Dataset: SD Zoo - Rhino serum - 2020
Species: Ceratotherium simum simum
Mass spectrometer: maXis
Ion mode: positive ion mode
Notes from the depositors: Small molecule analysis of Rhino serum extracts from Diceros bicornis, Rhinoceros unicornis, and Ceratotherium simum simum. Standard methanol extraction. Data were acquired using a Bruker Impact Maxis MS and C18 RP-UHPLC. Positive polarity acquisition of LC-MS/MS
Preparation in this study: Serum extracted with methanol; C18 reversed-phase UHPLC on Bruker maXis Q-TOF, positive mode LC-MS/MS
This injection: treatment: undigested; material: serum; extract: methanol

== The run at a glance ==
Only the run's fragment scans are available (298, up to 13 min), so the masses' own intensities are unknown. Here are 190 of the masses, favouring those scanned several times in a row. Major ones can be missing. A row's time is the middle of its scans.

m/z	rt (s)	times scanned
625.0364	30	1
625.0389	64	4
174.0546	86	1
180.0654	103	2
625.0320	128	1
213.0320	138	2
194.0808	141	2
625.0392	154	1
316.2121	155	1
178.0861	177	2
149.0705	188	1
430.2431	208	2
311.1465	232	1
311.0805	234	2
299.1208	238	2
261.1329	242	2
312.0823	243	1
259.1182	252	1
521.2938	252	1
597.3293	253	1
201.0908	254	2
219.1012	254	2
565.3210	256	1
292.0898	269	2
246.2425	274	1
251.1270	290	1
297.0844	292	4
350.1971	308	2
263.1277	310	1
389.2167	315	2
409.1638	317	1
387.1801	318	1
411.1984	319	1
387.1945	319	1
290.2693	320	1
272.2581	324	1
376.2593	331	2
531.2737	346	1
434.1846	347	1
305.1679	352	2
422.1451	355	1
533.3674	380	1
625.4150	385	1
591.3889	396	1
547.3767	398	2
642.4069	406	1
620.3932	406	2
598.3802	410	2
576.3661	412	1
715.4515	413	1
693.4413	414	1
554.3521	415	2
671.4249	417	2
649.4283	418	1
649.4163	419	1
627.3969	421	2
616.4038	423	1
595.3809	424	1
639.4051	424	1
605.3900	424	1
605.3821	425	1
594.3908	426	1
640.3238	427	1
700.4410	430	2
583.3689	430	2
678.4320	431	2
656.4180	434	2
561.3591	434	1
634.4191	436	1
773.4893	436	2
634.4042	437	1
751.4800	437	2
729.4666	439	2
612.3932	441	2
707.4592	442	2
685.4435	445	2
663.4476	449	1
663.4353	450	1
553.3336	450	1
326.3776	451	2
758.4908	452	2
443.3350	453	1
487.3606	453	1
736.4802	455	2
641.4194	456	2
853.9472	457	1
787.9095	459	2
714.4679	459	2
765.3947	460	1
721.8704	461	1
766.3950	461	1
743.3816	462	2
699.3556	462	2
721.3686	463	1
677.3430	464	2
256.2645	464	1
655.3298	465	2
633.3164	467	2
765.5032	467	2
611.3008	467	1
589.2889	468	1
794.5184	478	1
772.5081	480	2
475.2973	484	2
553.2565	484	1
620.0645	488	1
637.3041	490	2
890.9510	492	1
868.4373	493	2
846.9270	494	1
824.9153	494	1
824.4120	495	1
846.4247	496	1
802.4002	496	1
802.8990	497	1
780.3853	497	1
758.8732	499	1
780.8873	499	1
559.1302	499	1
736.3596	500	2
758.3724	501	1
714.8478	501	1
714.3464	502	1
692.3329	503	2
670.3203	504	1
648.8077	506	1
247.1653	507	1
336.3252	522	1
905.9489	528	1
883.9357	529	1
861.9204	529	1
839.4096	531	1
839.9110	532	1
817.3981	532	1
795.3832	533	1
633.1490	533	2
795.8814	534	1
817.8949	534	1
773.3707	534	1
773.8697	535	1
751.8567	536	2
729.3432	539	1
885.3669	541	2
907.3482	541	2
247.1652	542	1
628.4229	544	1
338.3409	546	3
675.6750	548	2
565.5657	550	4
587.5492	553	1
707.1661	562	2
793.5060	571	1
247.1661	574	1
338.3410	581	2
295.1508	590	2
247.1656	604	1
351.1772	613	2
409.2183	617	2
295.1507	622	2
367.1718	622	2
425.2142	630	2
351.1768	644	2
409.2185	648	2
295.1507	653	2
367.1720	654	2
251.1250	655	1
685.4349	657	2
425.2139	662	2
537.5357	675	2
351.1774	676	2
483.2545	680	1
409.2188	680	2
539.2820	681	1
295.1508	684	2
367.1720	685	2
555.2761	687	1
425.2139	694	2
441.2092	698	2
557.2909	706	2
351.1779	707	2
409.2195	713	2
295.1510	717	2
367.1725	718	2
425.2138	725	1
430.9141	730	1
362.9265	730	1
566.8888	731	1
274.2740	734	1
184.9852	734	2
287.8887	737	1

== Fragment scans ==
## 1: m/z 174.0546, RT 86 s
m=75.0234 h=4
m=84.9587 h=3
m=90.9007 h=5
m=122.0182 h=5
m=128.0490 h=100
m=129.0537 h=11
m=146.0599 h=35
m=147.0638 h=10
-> Tentatively 2-quinolinecarboxylic acid, O=C(O)c1ccc2ccccc2n1 (C10H7NO2, [M+H]+). Confidence 0.64.
Candidates for C10H7NO2 [M+H]+, with the chance of each: 2-quinolinecarboxylic acid, O=C(O)c1ccc2ccccc2n1 (0.64); none of these (0.36)
Annotated peaks: 128.0490 = C9H6N+; 146.0599 = C9H8NO+

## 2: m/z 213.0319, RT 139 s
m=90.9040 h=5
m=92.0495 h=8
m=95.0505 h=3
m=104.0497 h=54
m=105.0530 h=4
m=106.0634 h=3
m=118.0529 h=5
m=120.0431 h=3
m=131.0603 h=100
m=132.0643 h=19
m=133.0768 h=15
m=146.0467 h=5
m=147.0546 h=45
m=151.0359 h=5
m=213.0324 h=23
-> Likely formula C8H8N2O3S ([M+H]+, ion C8H9N2O3S+). Confidence 0.98.
Candidates for C8H8N2O3S [M+H]+, with the chance of each: 6-methyl-1H-benzimidazole-2-sulfonic acid, Cc1ccc2nc(S(=O)(=O)O)[nH]c2c1 (0.21); 4-methyl-1H-benzimidazole-2-sulfonic acid, Cc1cccc2[nH]c(S(=O)(=O)O)nc12 (0.07); none of these (0.72)
Annotated peaks: 92.0495 = C6H6N+; 104.0497 = C7H6N+; 131.0603 = C8H7N2+; 133.0768 = C8H9N2+; 147.0546 = C8H7N2O+; 213.0324 = C8H9N2O3S+ precursor

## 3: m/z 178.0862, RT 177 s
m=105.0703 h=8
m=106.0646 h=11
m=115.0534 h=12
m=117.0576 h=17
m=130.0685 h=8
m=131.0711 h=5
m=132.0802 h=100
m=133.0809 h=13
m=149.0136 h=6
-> Likely formula C10H11NO2 ([M+H]+, ion C10H12NO2+). Confidence 1.00.
Candidates for C10H11NO2 [M+H]+, with the chance of each: 1,2,3,4-tetrahydroquinoline-2-carboxylic acid, O=C(O)C1CCc2ccccc2N1 (0.44); 1,2,3,4-tetrahydroquinolin-2-yl formate, O=COC1CCc2ccccc2N1 (0.04); none of these (0.52)
Annotated peaks: 105.0703 = C8H9+; 106.0646 = C7H8N+; 115.0534 = C9H7+; 117.0576 = C8H7N+•; 132.0802 = C9H10N+

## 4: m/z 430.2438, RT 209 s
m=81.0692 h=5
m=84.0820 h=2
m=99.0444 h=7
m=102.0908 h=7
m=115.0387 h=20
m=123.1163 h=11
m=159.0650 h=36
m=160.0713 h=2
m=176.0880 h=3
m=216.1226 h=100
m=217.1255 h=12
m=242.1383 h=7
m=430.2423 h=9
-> Likely COC(=O)CCC(=O)OCCN1C(C)(C)CC(OC(=O)CCC(=O)OC)CC1(C)C (C21H35NO8, [M+H]+). Confidence 0.78. Likely class: Carboxylic acids and derivatives.
Candidates for C21H35NO8 [M+H]+, with the chance of each: COC(=O)CCC(=O)OCCN1C(C)(C)CC(OC(=O)CCC(=O)OC)CC1(C)C (0.78); none of these (0.22)
Annotated peaks: 81.0692 = C6H9+; 99.0444 = C5H7O2+; 102.0908 = C5H12NO+; 115.0387 = C5H7O3+; 123.1163 = C9H15+; 159.0650 = C7H11O4+; 216.1226 = C10H18NO4+; 242.1383 = C12H20NO4+; 430.2423 = C21H36NO8+ precursor

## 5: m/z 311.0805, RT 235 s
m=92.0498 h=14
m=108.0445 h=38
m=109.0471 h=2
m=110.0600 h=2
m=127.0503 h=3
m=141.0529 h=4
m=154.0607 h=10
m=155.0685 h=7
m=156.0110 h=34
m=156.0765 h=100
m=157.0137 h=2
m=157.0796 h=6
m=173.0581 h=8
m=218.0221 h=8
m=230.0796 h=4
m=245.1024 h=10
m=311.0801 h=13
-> Likely Sulfadimethoxine, COc1cc(NS(=O)(=O)c2ccc(N)cc2)nc(OC)n1 (C12H14N4O4S, [M+H]+). Confidence 0.79. Likely class: Benzene and substituted derivatives.
Candidates for C12H14N4O4S [M+H]+, with the chance of each: Sulfadimethoxine, COc1cc(NS(=O)(=O)c2ccc(N)cc2)nc(OC)n1 (0.79); sulphamoprine, COc1cc(OC)nc(NS(=O)(=O)c2ccc(N)cc2)n1 (0.09); Sulfadoxine, COc1ncnc(NS(=O)(=O)c2ccc(N)cc2)c1OC (0.05); none of these (0.07)
Annotated peaks: 92.0498 = C6H6N+; 108.0445 = C6H6NO+; 154.0607 = C6H8N3O2+; 156.0110 = C6H6NO2S+; 156.0765 = C6H10N3O2+; 218.0221 = C6H8N3O4S+; 245.1024 = C12H13N4O2+; 311.0801 = C12H15N4O4S+ precursor

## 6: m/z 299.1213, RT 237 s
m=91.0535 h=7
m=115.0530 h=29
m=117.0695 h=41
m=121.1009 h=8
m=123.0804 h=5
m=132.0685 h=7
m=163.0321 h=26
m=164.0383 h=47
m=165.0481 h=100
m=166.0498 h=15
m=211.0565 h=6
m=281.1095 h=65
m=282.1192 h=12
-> Tentatively Cc1ccc2nc(SCC(C)(O)c3ccccc3)[nH]c2c1 (C17H18N2OS, [M+H]+). Confidence 0.64. Likely class: Benzimidazoles.
Candidates for C17H18N2OS [M+H]+, with the chance of each: Cc1ccc2nc(SCC(C)(O)c3ccccc3)[nH]c2c1 (0.64); none of these (0.36)
Annotated peaks: 91.0535 = C7H7+; 117.0695 = C9H9+; 121.1009 = C9H13+; 123.0804 = C8H11O+; 163.0321 = C8H7N2S+; 165.0481 = C8H9N2S+; 211.0565 = C14H11S+; 281.1095 = C17H17N2S+; 282.1192 = C17H18N2S+•

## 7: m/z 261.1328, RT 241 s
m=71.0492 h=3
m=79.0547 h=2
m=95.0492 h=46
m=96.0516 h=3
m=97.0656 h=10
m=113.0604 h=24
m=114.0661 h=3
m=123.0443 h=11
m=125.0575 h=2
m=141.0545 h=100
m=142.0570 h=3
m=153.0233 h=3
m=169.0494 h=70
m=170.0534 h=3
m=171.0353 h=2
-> Likely formula C12H20O6 ([M+H]+, ion C12H21O6+). Confidence 0.93.
Annotated peaks: 95.0492 = C6H7O+; 97.0656 = C6H9O+; 113.0604 = C6H9O2+; 141.0545 = C7H9O3+

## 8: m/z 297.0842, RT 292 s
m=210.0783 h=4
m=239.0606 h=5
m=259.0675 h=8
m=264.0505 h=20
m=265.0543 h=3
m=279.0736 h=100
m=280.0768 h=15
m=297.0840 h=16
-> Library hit: Flunixin; C14H11F3N2O2; [M+H]+; Cc1c(Nc2ncccc2C(=O)O)cccc1C(F)(F)F.
Annotated peaks: 264.0505 = C13H7F3N2O+•; 279.0736 = C14H10F3N2O+; 297.0840 = C14H12F3N2O2+ precursor

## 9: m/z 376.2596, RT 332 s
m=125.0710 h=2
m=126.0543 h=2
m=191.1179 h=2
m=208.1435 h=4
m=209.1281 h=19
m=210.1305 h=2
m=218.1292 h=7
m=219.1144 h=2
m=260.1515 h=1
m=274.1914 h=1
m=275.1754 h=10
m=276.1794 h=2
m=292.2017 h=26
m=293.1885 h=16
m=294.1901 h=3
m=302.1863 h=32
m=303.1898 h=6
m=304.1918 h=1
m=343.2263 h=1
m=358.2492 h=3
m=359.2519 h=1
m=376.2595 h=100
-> Likely CC(C)(C)C(=O)Nc1cc(NC(=O)C(C)(C)C)cc(NC(=O)C(C)(C)C)c1 (C21H33N3O3, [M+H]+). Confidence 0.71.
Candidates for C21H33N3O3 [M+H]+, with the chance of each: CC(C)(C)C(=O)Nc1cc(NC(=O)C(C)(C)C)cc(NC(=O)C(C)(C)C)c1 (0.71); none of these (0.29)
Annotated peaks: 125.0710 = C6H9N2O+; 126.0543 = C6H8NO2+; 191.1179 = C11H15N2O+; 208.1435 = C11H18N3O+; 209.1281 = C11H17N2O2+; 218.1292 = C12H16N3O+; 219.1144 = C12H15N2O2+; 274.1914 = C16H24N3O+; 275.1754 = C16H23N2O2+; 292.2017 = C16H26N3O2+; 302.1863 = C17H24N3O2+; 358.2492 = C21H32N3O2+; 376.2595 = C21H34N3O3+ precursor

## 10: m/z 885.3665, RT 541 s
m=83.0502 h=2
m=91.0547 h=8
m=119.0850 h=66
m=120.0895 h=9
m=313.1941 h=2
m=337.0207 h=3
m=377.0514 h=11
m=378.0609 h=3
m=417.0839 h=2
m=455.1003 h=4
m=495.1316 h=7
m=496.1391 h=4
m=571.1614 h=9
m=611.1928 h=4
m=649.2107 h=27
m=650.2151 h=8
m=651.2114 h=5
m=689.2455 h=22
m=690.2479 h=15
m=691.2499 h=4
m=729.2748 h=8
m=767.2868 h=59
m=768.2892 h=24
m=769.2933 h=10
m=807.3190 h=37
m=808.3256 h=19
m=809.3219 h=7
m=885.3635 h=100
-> Tentatively CC(C)(c1ccccc1)c1ccc(OP2(=O)OCC3(CO2)COP(=O)(Oc2ccc(C(C)(C)c4ccccc4)cc2C(C)(C)c2ccccc2)OC3)c(C(C)(C)c2ccccc2)c1 (C53H58O8P2, [M+H]+). Confidence 0.55.
Candidates for C53H58O8P2 [M+H]+, with the chance of each: CC(C)(c1ccccc1)c1ccc(OP2(=O)OCC3(CO2)COP(=O)(Oc2ccc(C(C)(C)c4ccccc4)cc2C(C)(C)c2ccccc2)OC3)c(C(C)(C)c2ccccc2)c1 (0.55); none of these (0.45)
Annotated peaks: 91.0547 = C7H7+; 119.0850 = C9H11+; 495.1316 = C23H29O8P2+; 729.2748 = C41H47O8P2+; 807.3190 = C47H53O8P2+; 808.3256 = C47H54O8P2+•; 885.3635 = C53H59O8P2+ precursor

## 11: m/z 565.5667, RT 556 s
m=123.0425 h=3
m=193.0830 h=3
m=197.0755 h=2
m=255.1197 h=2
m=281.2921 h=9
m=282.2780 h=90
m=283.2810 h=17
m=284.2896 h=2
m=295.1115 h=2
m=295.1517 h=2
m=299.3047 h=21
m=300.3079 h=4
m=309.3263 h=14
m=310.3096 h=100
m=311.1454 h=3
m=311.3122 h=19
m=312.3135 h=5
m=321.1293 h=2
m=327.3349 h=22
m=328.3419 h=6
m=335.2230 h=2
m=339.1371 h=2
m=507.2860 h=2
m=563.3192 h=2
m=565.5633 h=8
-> Likely N-[2-(hexadecanoylamino)ethyl]octadecanamide, CCCCCCCCCCCCCCCCCC(=O)NCCNC(=O)CCCCCCCCCCCCCCC or a close isomer (C36H72N2O2, [M+H]+). This scan alone may not settle the call. Confidence 0.73.
Annotated peaks: 282.2780 = C18H36NO+; 299.3047 = C18H39N2O+; 309.3263 = C20H41N2+; 310.3096 = C20H40NO+; 565.5633 = C36H73N2O2+ precursor

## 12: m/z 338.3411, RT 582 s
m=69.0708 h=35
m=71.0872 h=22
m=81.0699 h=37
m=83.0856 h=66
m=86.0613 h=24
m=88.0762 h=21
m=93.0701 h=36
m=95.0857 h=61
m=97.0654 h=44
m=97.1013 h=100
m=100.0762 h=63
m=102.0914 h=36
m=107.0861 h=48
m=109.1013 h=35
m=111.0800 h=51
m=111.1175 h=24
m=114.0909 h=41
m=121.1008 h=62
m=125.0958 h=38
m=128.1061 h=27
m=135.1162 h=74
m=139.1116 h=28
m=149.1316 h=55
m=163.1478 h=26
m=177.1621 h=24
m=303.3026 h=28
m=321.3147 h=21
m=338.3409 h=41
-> Likely formula C22H43NO ([M+H]+, ion C22H44NO+). Confidence 0.95. Likely class: Fatty Acyls.
Annotated peaks: 69.0708 = C5H9+; 81.0699 = C6H9+; 83.0856 = C6H11+; 88.0762 = C4H10NO+; 93.0701 = C7H9+; 95.0857 = C7H11+; 97.0654 = C6H9O+; 97.1013 = C7H13+; 100.0762 = C5H10NO+; 102.0914 = C5H12NO+; 107.0861 = C8H11+; 109.1013 = C8H13+; 111.0800 = C7H11O+; 111.1175 = C8H15+; 114.0909 = C6H12NO+; 121.1008 = C9H13+; 125.0958 = C8H13O+; 128.1061 = C7H14NO+; 135.1162 = C10H15+; 139.1116 = C9H15O+; 149.1316 = C11H17+; 163.1478 = C12H19+; 321.3147 = C22H41O+; 338.3409 = C22H44NO+ precursor

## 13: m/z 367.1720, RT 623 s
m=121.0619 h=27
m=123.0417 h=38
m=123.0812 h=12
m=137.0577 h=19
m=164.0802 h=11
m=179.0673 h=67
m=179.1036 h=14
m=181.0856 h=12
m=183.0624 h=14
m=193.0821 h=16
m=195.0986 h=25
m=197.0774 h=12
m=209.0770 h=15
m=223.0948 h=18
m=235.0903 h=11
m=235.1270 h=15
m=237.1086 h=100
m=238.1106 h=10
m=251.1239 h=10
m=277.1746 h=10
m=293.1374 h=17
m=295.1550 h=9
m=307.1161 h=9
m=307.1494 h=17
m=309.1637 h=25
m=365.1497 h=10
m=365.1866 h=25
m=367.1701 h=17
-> Likely formula C17H28O7 ([M+Na]+, ion C17H28NaO7+). This scan alone may not settle the call. Confidence 0.78.
Annotated peaks: 121.0619 = C6H10NaO+; 123.0812 = C8H11O+; 137.0577 = C6H10NaO2+; 179.0673 = C8H12NaO3+; 179.1036 = C9H16NaO2+; 181.0856 = C10H13O3+; 183.0624 = C7H12NaO4+; 195.0986 = C9H16NaO3+; 197.0774 = C8H14NaO4+; 223.0948 = C10H16NaO4+; 237.1086 = C11H18NaO4+; 295.1550 = C16H23O5+; 307.1161 = C14H20NaO6+; 367.1701 = C17H28NaO7+ precursor

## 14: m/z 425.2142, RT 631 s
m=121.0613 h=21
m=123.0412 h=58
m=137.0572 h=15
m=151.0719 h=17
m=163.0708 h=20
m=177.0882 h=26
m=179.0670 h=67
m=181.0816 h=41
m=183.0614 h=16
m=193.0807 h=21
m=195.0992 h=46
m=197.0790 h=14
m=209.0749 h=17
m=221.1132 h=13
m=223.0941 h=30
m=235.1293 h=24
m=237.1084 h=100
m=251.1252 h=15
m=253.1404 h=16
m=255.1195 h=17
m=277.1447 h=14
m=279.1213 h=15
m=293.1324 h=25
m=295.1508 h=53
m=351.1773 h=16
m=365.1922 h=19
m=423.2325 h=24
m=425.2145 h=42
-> Likely formula C20H34O8 ([M+Na]+, ion C20H34NaO8+). Confidence 0.90.
Annotated peaks: 137.0572 = C6H10NaO2+; 177.0882 = C9H14NaO2+; 179.0670 = C8H12NaO3+; 195.0992 = C9H16NaO3+; 197.0790 = C8H14NaO4+; 223.0941 = C10H16NaO4+; 235.1293 = C12H20NaO3+; 251.1252 = C12H20NaO4+; 253.1404 = C12H22NaO4+; 255.1195 = C11H20NaO5+; 279.1213 = C13H20NaO5+; 295.1508 = C14H24NaO5+; 351.1773 = C17H28NaO6+; 365.1922 = C18H30NaO6+; 425.2145 = C20H34NaO8+ precursor

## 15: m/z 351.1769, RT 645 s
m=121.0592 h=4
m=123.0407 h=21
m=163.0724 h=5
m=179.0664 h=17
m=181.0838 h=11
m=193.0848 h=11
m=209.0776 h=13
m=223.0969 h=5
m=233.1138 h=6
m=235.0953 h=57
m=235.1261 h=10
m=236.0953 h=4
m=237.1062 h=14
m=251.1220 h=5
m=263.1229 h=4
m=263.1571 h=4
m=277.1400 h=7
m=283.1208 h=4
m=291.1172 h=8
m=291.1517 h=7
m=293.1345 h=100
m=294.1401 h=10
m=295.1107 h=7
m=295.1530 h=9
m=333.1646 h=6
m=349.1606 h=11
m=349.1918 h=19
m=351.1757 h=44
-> Likely formula C17H28O6 ([M+Na]+, ion C17H28NaO6+). Confidence 0.84.
Annotated peaks: 163.0724 = C8H12NaO2+; 181.0838 = C8H14NaO3+; 193.0848 = C9H14NaO3+; 209.0776 = C9H14NaO4+; 223.0969 = C12H15O4+; 233.1138 = C12H18NaO3+; 235.0953 = C11H16NaO4+; 277.1400 = C14H22NaO4+; 293.1345 = C14H22NaO5+; 351.1757 = C17H28NaO6+ precursor

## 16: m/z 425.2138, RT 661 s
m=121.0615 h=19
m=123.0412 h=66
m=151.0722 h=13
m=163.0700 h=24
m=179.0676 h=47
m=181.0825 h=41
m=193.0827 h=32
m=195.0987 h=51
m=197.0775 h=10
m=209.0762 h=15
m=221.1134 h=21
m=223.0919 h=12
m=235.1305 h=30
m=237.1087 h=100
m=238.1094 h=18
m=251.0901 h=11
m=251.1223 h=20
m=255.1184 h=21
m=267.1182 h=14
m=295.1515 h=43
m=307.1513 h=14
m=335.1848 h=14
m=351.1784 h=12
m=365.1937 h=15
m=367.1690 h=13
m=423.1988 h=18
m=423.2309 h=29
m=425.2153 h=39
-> Likely formula C20H34O8 ([M+Na]+, ion C20H34NaO8+). Confidence 0.89.
Annotated peaks: 121.0615 = C6H10NaO+; 151.0722 = C7H12NaO2+; 179.0676 = C8H12NaO3+; 193.0827 = C9H14NaO3+; 195.0987 = C9H16NaO3+; 197.0775 = C8H14NaO4+; 235.1305 = C12H20NaO3+; 237.1087 = C11H18NaO4+; 251.0901 = C11H16NaO5+; 295.1515 = C14H24NaO5+; 307.1513 = C15H24NaO5+; 365.1937 = C18H30NaO6+; 425.2153 = C20H34NaO8+ precursor

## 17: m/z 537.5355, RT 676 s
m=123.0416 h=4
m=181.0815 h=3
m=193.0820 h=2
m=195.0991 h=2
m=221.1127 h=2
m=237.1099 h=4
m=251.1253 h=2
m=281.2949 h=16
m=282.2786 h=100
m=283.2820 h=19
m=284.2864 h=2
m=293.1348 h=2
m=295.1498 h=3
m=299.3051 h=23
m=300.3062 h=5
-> Likely formula C34H68N2O2 ([M+H]+, ion C34H69N2O2+). This scan alone may not settle the call. Confidence 0.93.
Candidates for C34H68N2O2 [M+H]+, with the chance of each: N-[2-(hexadecanoylamino)ethyl]hexadecanamide, CCCCCCCCCCCCCCCC(=O)NCCNC(=O)CCCCCCCCCCCCCCC (0.44); none of these (0.56)
Annotated peaks: 281.2949 = C18H37N2+; 282.2786 = C18H36NO+; 299.3051 = C18H39N2O+

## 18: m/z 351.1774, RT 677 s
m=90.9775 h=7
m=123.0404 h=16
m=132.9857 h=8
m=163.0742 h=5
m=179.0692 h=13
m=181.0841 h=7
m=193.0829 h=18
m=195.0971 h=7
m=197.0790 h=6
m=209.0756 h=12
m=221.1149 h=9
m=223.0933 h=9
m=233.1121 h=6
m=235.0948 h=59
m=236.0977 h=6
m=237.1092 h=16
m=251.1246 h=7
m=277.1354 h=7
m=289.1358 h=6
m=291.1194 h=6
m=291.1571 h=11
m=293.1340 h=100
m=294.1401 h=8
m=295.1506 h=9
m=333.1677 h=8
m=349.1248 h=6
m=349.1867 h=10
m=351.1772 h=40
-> Likely formula C17H28O6 ([M+Na]+, ion C17H28NaO6+).

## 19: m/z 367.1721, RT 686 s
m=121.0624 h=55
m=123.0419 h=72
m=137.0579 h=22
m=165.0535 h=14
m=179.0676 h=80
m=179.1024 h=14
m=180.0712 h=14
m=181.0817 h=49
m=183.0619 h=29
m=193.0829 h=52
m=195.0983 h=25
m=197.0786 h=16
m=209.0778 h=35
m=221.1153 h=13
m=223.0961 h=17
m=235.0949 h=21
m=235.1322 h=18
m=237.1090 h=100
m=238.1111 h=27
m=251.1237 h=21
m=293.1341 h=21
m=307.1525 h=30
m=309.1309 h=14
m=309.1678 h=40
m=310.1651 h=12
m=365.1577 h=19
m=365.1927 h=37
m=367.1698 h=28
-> Likely formula C17H28O7 ([M+Na]+, ion C17H28NaO7+). This scan alone may not settle the call. Confidence 0.78.
Annotated peaks: 121.0624 = C6H10NaO+; 137.0579 = C6H10NaO2+; 165.0535 = C7H10NaO3+; 179.0676 = C8H12NaO3+; 183.0619 = C7H12NaO4+; 193.0829 = C9H14NaO3+; 195.0983 = C9H16NaO3+; 197.0786 = C8H14NaO4+; 209.0778 = C9H14NaO4+; 221.1153 = C11H18NaO3+; 223.0961 = C12H15O4+; 235.0949 = C11H16NaO4+; 237.1090 = C11H18NaO4+; 307.1525 = C15H24NaO5+; 309.1309 = C14H22NaO6+; 309.1678 = C15H26NaO5+; 367.1698 = C17H28NaO7+ precursor

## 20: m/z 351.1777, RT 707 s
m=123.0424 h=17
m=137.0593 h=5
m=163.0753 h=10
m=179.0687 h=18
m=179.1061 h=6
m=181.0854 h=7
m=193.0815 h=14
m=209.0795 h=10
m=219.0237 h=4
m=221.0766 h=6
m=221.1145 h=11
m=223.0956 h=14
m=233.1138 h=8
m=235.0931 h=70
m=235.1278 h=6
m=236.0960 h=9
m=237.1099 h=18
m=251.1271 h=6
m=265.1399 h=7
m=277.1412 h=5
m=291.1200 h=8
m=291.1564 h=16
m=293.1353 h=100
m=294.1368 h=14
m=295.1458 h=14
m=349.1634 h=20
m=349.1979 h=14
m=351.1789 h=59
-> Likely formula C17H28O6 ([M+Na]+, ion C17H28NaO6+). Confidence 0.84.
Annotated peaks: 137.0593 = C8H9O2+; 163.0753 = C10H11O2+; 179.0687 = C8H12NaO3+; 179.1061 = C11H15O2+; 181.0854 = C10H13O3+; 209.0795 = C9H14NaO4+; 221.1145 = C11H18NaO3+; 233.1138 = C12H18NaO3+; 235.0931 = C11H16NaO4+; 237.1099 = C11H18NaO4+; 265.1399 = C13H22NaO4+; 277.1412 = C14H22NaO4+; 291.1200 = C14H20NaO5+; 291.1564 = C15H24NaO4+; 293.1353 = C14H22NaO5+; 351.1789 = C17H28NaO6+ precursor

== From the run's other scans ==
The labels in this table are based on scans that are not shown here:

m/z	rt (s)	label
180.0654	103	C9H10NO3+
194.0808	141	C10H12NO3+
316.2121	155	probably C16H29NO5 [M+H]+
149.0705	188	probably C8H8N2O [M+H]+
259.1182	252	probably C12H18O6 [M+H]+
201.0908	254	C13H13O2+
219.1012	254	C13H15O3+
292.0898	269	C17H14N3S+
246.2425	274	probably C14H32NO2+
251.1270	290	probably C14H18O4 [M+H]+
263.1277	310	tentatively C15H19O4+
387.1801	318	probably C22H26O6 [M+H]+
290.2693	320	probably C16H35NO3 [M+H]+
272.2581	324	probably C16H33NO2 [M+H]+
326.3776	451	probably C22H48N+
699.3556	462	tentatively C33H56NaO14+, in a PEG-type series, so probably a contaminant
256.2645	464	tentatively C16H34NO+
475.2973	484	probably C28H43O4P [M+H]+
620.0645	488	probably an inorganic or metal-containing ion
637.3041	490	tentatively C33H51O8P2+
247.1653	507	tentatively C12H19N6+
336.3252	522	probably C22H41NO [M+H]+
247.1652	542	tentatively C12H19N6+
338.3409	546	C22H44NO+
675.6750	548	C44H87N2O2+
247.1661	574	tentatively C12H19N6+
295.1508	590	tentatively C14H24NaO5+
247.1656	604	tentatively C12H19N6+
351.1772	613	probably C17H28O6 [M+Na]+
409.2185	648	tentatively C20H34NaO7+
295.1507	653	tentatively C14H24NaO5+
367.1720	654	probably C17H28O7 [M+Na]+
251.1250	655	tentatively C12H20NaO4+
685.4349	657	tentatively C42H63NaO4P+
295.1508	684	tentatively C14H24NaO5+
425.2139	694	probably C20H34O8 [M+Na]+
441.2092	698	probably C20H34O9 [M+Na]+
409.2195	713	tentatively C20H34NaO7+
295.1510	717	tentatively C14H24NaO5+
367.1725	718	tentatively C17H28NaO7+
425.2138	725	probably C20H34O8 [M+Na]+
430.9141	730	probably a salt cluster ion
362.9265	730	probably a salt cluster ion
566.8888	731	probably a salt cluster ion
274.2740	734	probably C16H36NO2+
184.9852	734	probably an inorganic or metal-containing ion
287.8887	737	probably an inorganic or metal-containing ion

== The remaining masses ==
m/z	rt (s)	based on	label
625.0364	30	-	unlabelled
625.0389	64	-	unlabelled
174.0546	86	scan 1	tentatively 2-quinolinecarboxylic acid, C10H7NO2 [M+H]+
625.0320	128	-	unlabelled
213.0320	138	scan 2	probably C8H8N2O3S [M+H]+
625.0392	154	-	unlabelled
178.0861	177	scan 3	probably C10H11NO2 [M+H]+
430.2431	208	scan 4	likely COC(=O)CCC(=O)OCCN1C(C)(C)CC(OC(=O)CCC(=O)OC)CC1(C)C, C21H35NO8 [M+H]+, usually a lab contaminant
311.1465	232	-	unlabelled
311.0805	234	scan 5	likely Sulfadimethoxine, C12H14N4O4S [M+H]+, often an added standard
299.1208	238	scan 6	tentatively Cc1ccc2nc(SCC(C)(O)c3ccccc3)[nH]c2c1, C17H18N2OS [M+H]+
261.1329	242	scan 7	probably C12H20O6 [M+H]+
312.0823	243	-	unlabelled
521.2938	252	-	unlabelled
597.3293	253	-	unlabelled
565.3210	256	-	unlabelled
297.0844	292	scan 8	putatively Flunixin, C14H11F3N2O2 [M+H]+
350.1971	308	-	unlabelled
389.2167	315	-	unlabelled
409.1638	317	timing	probably [M+Na]+ of the molecule that gives 387.1801 (C22H26O6)
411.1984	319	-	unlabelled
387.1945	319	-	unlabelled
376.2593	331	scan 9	likely CC(C)(C)C(=O)Nc1cc(NC(=O)C(C)(C)C)cc(NC(=O)C(C)(C)C)c1, C21H33N3O3 [M+H]+, usually a lab contaminant
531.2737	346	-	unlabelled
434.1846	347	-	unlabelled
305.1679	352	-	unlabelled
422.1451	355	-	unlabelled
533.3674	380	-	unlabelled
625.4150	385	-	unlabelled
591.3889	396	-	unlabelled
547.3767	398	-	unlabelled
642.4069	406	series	probably a PEG-type polymer or detergent, in a series with steps of C2H4O
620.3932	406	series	probably a PEG-type polymer or detergent, in a series with steps of C2H4O
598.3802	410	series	probably a PEG-type polymer or detergent, in a series with steps of C2H4O
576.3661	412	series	probably a PEG-type polymer or detergent, in a series with steps of C2H4O
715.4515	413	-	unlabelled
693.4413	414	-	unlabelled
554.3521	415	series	probably a PEG-type polymer or detergent, in a series with steps of C2H4O
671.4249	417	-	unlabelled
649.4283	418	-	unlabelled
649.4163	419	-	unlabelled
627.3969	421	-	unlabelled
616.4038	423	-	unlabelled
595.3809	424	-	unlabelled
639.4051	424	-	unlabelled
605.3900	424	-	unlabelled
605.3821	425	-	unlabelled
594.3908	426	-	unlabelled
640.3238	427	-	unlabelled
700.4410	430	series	probably a PEG-type polymer or detergent, in a series with steps of C2H4O
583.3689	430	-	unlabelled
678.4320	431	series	probably a PEG-type polymer or detergent, in a series with steps of C2H4O
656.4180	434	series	probably a PEG-type polymer or detergent, in a series with steps of C2H4O
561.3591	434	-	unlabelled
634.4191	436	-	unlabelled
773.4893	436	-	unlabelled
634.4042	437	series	probably a PEG-type polymer or detergent, in a series with steps of C2H4O
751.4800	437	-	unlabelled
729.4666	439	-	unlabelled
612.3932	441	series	probably a PEG-type polymer or detergent, in a series with steps of C2H4O
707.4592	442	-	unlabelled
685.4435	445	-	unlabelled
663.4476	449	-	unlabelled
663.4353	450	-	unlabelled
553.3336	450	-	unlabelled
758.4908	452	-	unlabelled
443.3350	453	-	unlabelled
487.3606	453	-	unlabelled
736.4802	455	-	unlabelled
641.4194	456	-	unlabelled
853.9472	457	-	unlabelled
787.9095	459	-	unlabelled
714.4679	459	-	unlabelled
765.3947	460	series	probably a PEG-type polymer or detergent, in a series with steps of C2H4O
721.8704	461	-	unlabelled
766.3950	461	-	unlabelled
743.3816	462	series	probably a PEG-type polymer or detergent, in a series with steps of C2H4O
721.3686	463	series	probably a PEG-type polymer or detergent, in a series with steps of C2H4O
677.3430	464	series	probably a PEG-type polymer or detergent, in a series with steps of C2H4O
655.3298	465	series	probably a PEG-type polymer or detergent, in a series with steps of C2H4O
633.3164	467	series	probably a PEG-type polymer or detergent, in a series with steps of C2H4O
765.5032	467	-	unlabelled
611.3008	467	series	probably a PEG-type polymer or detergent, in a series with steps of C2H4O
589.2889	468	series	probably a PEG-type polymer or detergent, in a series with steps of C2H4O
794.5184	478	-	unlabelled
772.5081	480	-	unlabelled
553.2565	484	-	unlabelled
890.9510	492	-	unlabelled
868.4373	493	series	probably a PEG-type polymer or detergent, in a series with steps of C2H4O
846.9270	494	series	probably a PEG-type polymer or detergent, in a series with steps of C2H4O
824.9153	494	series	probably a PEG-type polymer or detergent, in a series with steps of C2H4O
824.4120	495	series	probably a PEG-type polymer or detergent, in a series with steps of C2H4O
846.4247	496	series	probably a PEG-type polymer or detergent, in a series with steps of C2H4O
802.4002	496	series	probably a PEG-type polymer or detergent, in a series with steps of C2H4O
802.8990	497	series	probably a PEG-type polymer or detergent, in a series with steps of C2H4O
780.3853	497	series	probably a PEG-type polymer or detergent, in a series with steps of C2H4O
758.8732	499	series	probably a PEG-type polymer or detergent, in a series with steps of C2H4O
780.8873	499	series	probably a PEG-type polymer or detergent, in a series with steps of C2H4O
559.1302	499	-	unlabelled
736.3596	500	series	probably a PEG-type polymer or detergent, in a series with steps of C2H4O
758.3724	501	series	probably a PEG-type polymer or detergent, in a series with steps of C2H4O
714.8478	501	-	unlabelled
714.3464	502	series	probably a PEG-type polymer or detergent, in a series with steps of C2H4O
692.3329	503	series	probably a PEG-type polymer or detergent, in a series with steps of C2H4O
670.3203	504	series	probably a PEG-type polymer or detergent, in a series with steps of C2H4O
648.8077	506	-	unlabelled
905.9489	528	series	probably a PEG-type polymer or detergent, in a series with steps of C2H4O
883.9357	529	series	probably a PEG-type polymer or detergent, in a series with steps of C2H4O
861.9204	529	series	probably a PEG-type polymer or detergent, in a series with steps of C2H4O
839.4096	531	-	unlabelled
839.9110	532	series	probably a PEG-type polymer or detergent, in a series with steps of C2H4O
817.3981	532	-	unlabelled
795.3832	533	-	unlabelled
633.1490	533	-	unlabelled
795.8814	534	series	probably a PEG-type polymer or detergent, in a series with steps of C2H4O
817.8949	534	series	probably a PEG-type polymer or detergent, in a series with steps of C2H4O
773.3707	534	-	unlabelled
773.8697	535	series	probably a PEG-type polymer or detergent, in a series with steps of C2H4O
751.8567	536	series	probably a PEG-type polymer or detergent, in a series with steps of C2H4O
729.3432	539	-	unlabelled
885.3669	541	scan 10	tentatively CC(C)(c1ccccc1)c1ccc(OP2(=O)OCC3(CO2)COP(=O)(Oc2ccc(C(C)(C)c4ccccc4)cc2C(C)(C)c2ccccc2)OC3)c(C(C)(C)c2ccccc2)c1, C53H58O8P2 [M+H]+, usually a lab contaminant
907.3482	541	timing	probably [M+Na]+ of the molecule that gives 885.3669 (C53H58O8P2), usually a lab contaminant
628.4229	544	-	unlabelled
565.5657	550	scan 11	likely N-[2-(hexadecanoylamino)ethyl]octadecanamide or an isomer, C36H72N2O2 [M+H]+, usually a lab contaminant
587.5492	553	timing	probably [M+Na]+ of the molecule that gives 565.5657 (likely N-[2-(hexadecanoylamino)ethyl]octadecanamide or an isomer), usually a lab contaminant
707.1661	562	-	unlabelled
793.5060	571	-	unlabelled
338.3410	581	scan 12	probably C22H43NO [M+H]+
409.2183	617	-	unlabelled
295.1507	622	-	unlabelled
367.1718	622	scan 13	probably C17H28O7 [M+Na]+
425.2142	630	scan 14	probably C20H34O8 [M+Na]+
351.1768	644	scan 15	probably C17H28O6 [M+Na]+
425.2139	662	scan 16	probably C20H34O8 [M+Na]+
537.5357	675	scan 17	probably C34H68N2O2 [M+H]+
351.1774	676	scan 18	probably C17H28O6 [M+Na]+
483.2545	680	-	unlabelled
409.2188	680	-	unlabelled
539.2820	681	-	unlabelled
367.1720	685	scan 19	probably C17H28O7 [M+Na]+
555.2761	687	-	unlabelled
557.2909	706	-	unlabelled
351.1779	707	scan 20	probably C17H28O6 [M+Na]+

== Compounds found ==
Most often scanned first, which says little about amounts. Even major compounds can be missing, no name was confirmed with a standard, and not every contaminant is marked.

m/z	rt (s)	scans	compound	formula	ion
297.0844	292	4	putatively Flunixin	C14H11F3N2O2	[M+H]+
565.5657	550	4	likely N-[2-(hexadecanoylamino)ethyl]octadecanamide or an isomer, usually a lab contaminant	C36H72N2O2	[M+H]+
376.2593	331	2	likely CC(C)(C)C(=O)Nc1cc(NC(=O)C(C)(C)C)cc(NC(=O)C(C)(C)C)c1, usually a lab contaminant	C21H33N3O3	[M+H]+
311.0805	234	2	likely Sulfadimethoxine, often an added standard	C12H14N4O4S	[M+H]+
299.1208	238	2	tentatively Cc1ccc2nc(SCC(C)(O)c3ccccc3)[nH]c2c1	C17H18N2OS	[M+H]+
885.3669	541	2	tentatively CC(C)(c1ccccc1)c1ccc(OP2(=O)OCC3(CO2)COP(=O)(Oc2ccc(C(C)(C)c4ccccc4)cc2C(C)(C)c2ccccc2)OC3)c(C(C)(C)c2ccccc2)c1, usually a lab contaminant	C53H58O8P2	[M+H]+
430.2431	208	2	likely COC(=O)CCC(=O)OCCN1C(C)(C)CC(OC(=O)CCC(=O)OC)CC1(C)C, usually a lab contaminant	C21H35NO8	[M+H]+
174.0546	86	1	tentatively 2-quinolinecarboxylic acid	C10H7NO2	[M+H]+